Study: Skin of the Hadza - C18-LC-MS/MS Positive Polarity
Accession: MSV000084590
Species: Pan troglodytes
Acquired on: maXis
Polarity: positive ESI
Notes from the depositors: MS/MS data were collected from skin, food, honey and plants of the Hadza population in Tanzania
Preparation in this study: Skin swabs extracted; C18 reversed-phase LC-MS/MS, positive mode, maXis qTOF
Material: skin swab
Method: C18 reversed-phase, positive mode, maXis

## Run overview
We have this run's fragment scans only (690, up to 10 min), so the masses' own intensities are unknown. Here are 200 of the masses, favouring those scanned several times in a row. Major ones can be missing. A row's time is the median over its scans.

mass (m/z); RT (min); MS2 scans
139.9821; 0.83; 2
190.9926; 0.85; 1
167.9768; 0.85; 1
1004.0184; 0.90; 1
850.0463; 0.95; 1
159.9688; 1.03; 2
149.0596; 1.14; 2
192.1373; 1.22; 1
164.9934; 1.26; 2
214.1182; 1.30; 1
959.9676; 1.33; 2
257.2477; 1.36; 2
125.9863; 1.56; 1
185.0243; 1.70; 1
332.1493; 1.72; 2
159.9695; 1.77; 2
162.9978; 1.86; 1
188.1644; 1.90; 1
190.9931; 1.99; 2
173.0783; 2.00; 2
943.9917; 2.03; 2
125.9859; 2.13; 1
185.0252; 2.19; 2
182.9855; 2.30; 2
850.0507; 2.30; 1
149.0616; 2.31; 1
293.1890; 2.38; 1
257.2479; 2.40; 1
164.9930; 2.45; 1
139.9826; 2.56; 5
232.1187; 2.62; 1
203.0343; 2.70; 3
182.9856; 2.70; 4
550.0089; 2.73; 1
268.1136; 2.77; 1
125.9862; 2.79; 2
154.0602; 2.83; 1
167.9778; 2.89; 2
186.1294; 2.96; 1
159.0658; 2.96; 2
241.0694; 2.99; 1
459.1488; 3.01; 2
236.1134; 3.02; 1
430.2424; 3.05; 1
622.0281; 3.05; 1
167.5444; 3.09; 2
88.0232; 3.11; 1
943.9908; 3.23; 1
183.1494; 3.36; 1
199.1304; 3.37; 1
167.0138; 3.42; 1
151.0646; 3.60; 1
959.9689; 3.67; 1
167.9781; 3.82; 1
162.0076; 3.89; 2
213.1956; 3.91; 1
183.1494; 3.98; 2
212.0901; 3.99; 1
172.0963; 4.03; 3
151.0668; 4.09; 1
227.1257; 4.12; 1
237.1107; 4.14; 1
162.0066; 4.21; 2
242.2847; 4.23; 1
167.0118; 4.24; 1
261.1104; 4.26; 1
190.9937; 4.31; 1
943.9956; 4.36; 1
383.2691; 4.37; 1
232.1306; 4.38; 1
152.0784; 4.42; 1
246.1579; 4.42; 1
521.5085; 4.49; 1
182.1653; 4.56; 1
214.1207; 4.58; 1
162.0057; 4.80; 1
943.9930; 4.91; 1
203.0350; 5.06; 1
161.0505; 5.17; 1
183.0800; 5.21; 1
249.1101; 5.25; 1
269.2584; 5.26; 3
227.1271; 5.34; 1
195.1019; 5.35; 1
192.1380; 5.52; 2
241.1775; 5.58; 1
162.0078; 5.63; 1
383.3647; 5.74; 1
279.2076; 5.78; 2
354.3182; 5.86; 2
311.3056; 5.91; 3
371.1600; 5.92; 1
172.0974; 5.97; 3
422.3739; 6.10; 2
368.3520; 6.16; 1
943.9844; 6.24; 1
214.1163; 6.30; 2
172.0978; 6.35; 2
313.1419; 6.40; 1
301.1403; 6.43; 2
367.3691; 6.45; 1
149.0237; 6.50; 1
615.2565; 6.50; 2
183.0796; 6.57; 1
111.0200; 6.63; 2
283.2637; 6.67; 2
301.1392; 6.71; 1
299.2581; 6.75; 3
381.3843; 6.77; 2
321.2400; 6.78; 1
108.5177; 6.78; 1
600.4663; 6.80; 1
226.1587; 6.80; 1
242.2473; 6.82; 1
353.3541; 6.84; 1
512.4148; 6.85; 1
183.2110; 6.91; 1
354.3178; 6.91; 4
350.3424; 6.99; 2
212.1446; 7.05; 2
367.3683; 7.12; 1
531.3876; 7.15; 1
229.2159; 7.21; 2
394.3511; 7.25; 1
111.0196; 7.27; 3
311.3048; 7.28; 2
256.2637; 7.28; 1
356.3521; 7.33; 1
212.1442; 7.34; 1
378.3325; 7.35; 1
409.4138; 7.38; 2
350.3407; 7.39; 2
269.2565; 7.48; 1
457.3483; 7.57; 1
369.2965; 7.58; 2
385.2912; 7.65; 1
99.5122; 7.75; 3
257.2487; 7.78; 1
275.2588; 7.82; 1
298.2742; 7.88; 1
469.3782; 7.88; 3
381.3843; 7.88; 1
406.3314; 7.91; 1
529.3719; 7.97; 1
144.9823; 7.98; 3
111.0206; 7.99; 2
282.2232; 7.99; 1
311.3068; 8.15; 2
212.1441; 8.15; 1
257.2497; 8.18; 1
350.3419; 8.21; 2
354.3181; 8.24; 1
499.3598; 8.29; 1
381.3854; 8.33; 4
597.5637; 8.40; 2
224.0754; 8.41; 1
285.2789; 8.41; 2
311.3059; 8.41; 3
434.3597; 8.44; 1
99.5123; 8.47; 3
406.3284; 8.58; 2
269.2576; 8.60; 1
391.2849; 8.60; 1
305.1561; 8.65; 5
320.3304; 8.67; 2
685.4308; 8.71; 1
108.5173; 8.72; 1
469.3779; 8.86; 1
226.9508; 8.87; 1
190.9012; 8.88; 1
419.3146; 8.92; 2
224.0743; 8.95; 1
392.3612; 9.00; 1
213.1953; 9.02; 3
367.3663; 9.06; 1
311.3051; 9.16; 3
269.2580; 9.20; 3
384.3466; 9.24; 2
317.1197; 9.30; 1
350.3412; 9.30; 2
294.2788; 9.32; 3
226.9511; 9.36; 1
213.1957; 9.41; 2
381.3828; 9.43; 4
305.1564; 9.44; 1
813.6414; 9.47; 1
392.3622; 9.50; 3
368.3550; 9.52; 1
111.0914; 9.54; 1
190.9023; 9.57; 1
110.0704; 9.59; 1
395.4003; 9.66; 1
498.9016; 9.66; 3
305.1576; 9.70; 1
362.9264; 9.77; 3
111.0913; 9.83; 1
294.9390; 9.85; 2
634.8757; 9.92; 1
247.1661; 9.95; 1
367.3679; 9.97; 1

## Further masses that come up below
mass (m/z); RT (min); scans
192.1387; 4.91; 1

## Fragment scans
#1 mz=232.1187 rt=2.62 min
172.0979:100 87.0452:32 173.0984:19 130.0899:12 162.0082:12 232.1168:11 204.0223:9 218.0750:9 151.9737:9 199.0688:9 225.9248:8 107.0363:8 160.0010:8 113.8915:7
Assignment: Ion C10H18NO5+, likely [M+H]+ of C10H17NO5; structure open. This scan alone may not settle the call. Estimated probability 0.91.
Possible structures for C10H17NO5 [M+H]+ (probability): 2-[acetyl(2-acetyloxyethyl)amino]ethyl acetate, CC(=O)OCCN(CCOC(C)=O)C(C)=O (0.46) | other (0.54)

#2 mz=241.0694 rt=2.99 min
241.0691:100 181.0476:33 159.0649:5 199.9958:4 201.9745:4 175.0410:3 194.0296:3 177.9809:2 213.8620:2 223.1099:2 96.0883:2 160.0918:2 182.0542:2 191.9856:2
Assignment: [M+Na]+ of C9H14O6; best candidate, uncertain: triacetin, CC(=O)OCC(COC(C)=O)OC(C)=O. Estimated probability 0.56.
Possible structures for C9H14O6 [M+Na]+ (probability): triacetin, CC(=O)OCC(COC(C)=O)OC(C)=O (0.56) | dimethyl 3-acetyloxypentanedioate, COC(=O)CC(CC(=O)OC)OC(C)=O (0.08) | other (0.36)

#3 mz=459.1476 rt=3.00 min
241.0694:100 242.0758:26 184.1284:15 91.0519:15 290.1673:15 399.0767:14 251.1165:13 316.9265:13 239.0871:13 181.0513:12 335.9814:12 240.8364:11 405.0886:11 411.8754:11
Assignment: Elutes with scan 2, and together they fit one molecule, C9H14O6, as [M+Na]+ there and [2M+Na]+ here. [2M+Na]+ of C9H14O6; best candidate, uncertain: triacetin, CC(=O)OCC(COC(C)=O)OC(C)=O. This ion alone may not settle the call. Estimated probability 0.52.

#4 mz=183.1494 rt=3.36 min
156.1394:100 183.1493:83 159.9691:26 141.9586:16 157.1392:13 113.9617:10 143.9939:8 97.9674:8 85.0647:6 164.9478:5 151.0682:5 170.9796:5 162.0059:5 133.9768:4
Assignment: Ion C10H19N2O+, likely [M+H]+ of C10H18N2O; structure open. This scan alone may not settle the call. Estimated probability 0.86.

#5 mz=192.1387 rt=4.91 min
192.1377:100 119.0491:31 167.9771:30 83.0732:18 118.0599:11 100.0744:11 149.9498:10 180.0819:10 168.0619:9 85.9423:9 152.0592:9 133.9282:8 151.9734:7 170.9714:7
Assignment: Tentatively DEET, CCN(CC)C(=O)c1cccc(C)c1 or a related isomer (C12H17NO, [M+H]+).

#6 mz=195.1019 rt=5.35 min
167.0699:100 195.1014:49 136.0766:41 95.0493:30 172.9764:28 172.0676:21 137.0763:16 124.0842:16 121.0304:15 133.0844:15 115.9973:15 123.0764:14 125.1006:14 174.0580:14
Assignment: Ion C11H15O3+, likely [M+H]+ of C11H14O3; structure open. Some main peaks are unassigned, so the spectrum may be mixed.

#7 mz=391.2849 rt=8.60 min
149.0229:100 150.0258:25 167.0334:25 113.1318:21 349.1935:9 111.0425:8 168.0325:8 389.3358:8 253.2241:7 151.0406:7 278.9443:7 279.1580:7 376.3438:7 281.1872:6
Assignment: Ion C24H39O4+, likely [M+H]+ of C24H38O4; structure open. Estimated probability 0.94.

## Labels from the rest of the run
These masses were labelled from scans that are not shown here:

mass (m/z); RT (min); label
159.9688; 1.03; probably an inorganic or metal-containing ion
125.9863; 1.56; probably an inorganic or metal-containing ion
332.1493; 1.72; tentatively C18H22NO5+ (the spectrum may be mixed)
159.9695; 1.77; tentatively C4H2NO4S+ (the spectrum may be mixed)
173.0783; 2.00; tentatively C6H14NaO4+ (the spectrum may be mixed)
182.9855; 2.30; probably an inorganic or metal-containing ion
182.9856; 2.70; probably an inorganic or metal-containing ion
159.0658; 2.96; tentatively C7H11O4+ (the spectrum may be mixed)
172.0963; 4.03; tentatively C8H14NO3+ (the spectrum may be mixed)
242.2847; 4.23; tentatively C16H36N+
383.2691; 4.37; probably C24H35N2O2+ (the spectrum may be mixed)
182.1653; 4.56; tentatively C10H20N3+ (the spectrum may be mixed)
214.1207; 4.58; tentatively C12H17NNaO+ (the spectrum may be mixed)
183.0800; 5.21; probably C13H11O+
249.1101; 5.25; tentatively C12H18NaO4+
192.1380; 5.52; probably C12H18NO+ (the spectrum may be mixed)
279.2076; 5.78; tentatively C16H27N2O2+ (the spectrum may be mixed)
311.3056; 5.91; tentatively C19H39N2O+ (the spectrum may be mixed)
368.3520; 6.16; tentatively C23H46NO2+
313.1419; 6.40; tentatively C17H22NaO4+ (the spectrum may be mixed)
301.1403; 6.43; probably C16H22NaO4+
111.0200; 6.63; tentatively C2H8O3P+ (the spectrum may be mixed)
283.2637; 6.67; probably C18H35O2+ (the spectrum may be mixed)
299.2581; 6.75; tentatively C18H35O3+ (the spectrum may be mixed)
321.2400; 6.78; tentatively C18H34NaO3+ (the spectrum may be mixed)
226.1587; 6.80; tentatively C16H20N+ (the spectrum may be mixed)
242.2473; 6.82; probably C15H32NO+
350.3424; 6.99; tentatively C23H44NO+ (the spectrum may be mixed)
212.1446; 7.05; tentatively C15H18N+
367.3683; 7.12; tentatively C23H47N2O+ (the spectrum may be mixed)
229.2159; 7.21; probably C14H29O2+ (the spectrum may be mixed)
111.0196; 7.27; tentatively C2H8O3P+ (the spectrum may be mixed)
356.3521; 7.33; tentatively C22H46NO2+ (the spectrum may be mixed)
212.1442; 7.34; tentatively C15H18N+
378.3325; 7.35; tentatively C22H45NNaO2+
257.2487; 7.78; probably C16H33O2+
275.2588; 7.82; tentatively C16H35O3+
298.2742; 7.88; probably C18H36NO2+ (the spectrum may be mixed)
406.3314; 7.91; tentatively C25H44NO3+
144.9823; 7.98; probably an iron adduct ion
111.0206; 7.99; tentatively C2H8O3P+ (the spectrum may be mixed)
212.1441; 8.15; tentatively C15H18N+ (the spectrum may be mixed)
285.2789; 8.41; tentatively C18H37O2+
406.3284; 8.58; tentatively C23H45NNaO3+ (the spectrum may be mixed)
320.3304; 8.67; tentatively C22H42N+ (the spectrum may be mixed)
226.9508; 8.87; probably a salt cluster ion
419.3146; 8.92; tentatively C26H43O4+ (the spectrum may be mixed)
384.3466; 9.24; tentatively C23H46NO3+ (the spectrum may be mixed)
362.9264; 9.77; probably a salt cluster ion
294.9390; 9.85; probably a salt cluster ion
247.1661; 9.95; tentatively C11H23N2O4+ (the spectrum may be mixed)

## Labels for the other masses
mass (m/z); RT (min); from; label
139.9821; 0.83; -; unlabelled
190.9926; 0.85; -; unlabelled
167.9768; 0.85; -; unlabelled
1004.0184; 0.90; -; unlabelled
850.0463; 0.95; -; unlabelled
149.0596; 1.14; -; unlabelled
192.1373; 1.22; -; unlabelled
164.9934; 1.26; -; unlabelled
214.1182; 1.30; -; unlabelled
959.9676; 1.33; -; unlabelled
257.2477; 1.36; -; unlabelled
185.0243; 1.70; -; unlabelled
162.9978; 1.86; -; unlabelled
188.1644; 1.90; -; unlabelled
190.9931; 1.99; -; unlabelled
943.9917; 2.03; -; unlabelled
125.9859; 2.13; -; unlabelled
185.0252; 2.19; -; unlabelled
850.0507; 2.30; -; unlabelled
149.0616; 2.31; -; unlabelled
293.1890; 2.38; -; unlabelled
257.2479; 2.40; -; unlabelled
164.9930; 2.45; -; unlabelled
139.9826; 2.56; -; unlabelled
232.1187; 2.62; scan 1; probably C10H17NO5 [M+H]+
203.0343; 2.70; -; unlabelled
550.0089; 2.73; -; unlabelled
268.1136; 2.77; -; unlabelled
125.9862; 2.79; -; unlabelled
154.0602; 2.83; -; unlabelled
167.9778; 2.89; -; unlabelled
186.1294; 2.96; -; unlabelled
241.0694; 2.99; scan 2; tentatively triacetin, C9H14O6 [M+Na]+
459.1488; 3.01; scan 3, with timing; probably [2M+Na]+ of the molecule that gives 241.0694 (tentatively triacetin)
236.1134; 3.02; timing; probably [M+NH4]+ of the molecule that gives 241.0694 (tentatively triacetin)
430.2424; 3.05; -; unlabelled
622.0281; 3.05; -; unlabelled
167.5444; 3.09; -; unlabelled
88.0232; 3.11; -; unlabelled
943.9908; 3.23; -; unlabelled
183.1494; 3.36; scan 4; probably C10H18N2O [M+H]+
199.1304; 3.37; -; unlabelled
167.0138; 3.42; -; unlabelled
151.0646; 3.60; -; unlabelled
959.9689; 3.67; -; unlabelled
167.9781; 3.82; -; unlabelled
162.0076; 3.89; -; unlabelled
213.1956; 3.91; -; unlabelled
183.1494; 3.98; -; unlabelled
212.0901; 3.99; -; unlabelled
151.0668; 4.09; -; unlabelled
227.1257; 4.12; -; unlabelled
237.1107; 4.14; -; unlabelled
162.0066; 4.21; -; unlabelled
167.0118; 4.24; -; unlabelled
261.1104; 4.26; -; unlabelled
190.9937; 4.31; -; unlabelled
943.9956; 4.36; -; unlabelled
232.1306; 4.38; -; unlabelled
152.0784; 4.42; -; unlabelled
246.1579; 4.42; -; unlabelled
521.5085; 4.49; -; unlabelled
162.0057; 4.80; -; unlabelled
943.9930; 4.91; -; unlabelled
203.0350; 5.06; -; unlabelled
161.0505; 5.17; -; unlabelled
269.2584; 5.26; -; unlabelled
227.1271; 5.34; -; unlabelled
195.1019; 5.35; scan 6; probably C11H14O3 [M+H]+ (the spectrum may be mixed)
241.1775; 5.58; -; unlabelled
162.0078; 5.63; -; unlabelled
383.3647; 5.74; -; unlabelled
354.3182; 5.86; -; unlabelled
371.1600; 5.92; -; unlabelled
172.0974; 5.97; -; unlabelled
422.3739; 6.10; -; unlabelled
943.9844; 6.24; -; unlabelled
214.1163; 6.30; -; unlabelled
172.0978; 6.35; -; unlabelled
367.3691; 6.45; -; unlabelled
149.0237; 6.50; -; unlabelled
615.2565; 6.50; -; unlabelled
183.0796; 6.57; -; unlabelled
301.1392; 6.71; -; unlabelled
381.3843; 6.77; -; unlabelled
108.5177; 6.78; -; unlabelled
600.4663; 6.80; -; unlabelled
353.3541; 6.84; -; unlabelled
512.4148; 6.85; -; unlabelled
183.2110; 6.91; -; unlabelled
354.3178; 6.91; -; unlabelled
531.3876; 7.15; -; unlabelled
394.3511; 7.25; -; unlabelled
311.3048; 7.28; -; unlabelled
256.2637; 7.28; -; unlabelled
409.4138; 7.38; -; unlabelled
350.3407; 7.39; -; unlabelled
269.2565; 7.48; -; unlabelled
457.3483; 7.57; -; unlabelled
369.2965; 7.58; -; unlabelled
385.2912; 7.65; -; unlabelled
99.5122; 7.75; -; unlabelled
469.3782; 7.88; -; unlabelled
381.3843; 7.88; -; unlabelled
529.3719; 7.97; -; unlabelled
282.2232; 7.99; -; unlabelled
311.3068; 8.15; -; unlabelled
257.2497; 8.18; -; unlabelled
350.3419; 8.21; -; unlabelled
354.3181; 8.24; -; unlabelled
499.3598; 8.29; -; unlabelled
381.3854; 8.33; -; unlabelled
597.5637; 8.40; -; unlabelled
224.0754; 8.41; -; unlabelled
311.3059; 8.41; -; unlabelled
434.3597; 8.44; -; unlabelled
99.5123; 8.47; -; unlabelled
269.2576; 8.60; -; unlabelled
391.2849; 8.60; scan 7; probably C24H38O4 [M+H]+
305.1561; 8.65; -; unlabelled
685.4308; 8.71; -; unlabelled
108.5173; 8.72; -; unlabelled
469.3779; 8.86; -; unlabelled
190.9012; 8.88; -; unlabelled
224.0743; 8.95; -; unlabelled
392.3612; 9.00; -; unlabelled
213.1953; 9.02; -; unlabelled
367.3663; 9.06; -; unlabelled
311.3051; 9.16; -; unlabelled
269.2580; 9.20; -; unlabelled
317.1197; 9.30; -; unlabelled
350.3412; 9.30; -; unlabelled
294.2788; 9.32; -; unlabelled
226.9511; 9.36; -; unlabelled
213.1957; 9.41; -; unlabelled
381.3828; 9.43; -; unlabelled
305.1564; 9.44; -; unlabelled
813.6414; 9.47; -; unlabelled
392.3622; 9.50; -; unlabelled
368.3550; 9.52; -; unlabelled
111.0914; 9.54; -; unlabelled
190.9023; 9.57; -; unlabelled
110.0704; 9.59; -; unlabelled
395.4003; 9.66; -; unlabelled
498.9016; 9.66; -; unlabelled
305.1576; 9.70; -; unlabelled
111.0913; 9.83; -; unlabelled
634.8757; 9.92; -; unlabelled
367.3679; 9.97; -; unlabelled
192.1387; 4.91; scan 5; tentatively DEET or an isomer, C12H17NO [M+H]+

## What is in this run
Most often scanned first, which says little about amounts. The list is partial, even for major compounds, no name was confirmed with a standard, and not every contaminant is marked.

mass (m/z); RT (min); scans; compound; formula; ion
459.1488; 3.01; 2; tentatively triacetin; C9H14O6; probably [2M+Na]+
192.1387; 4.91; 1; tentatively DEET or an isomer; C12H17NO; [M+H]+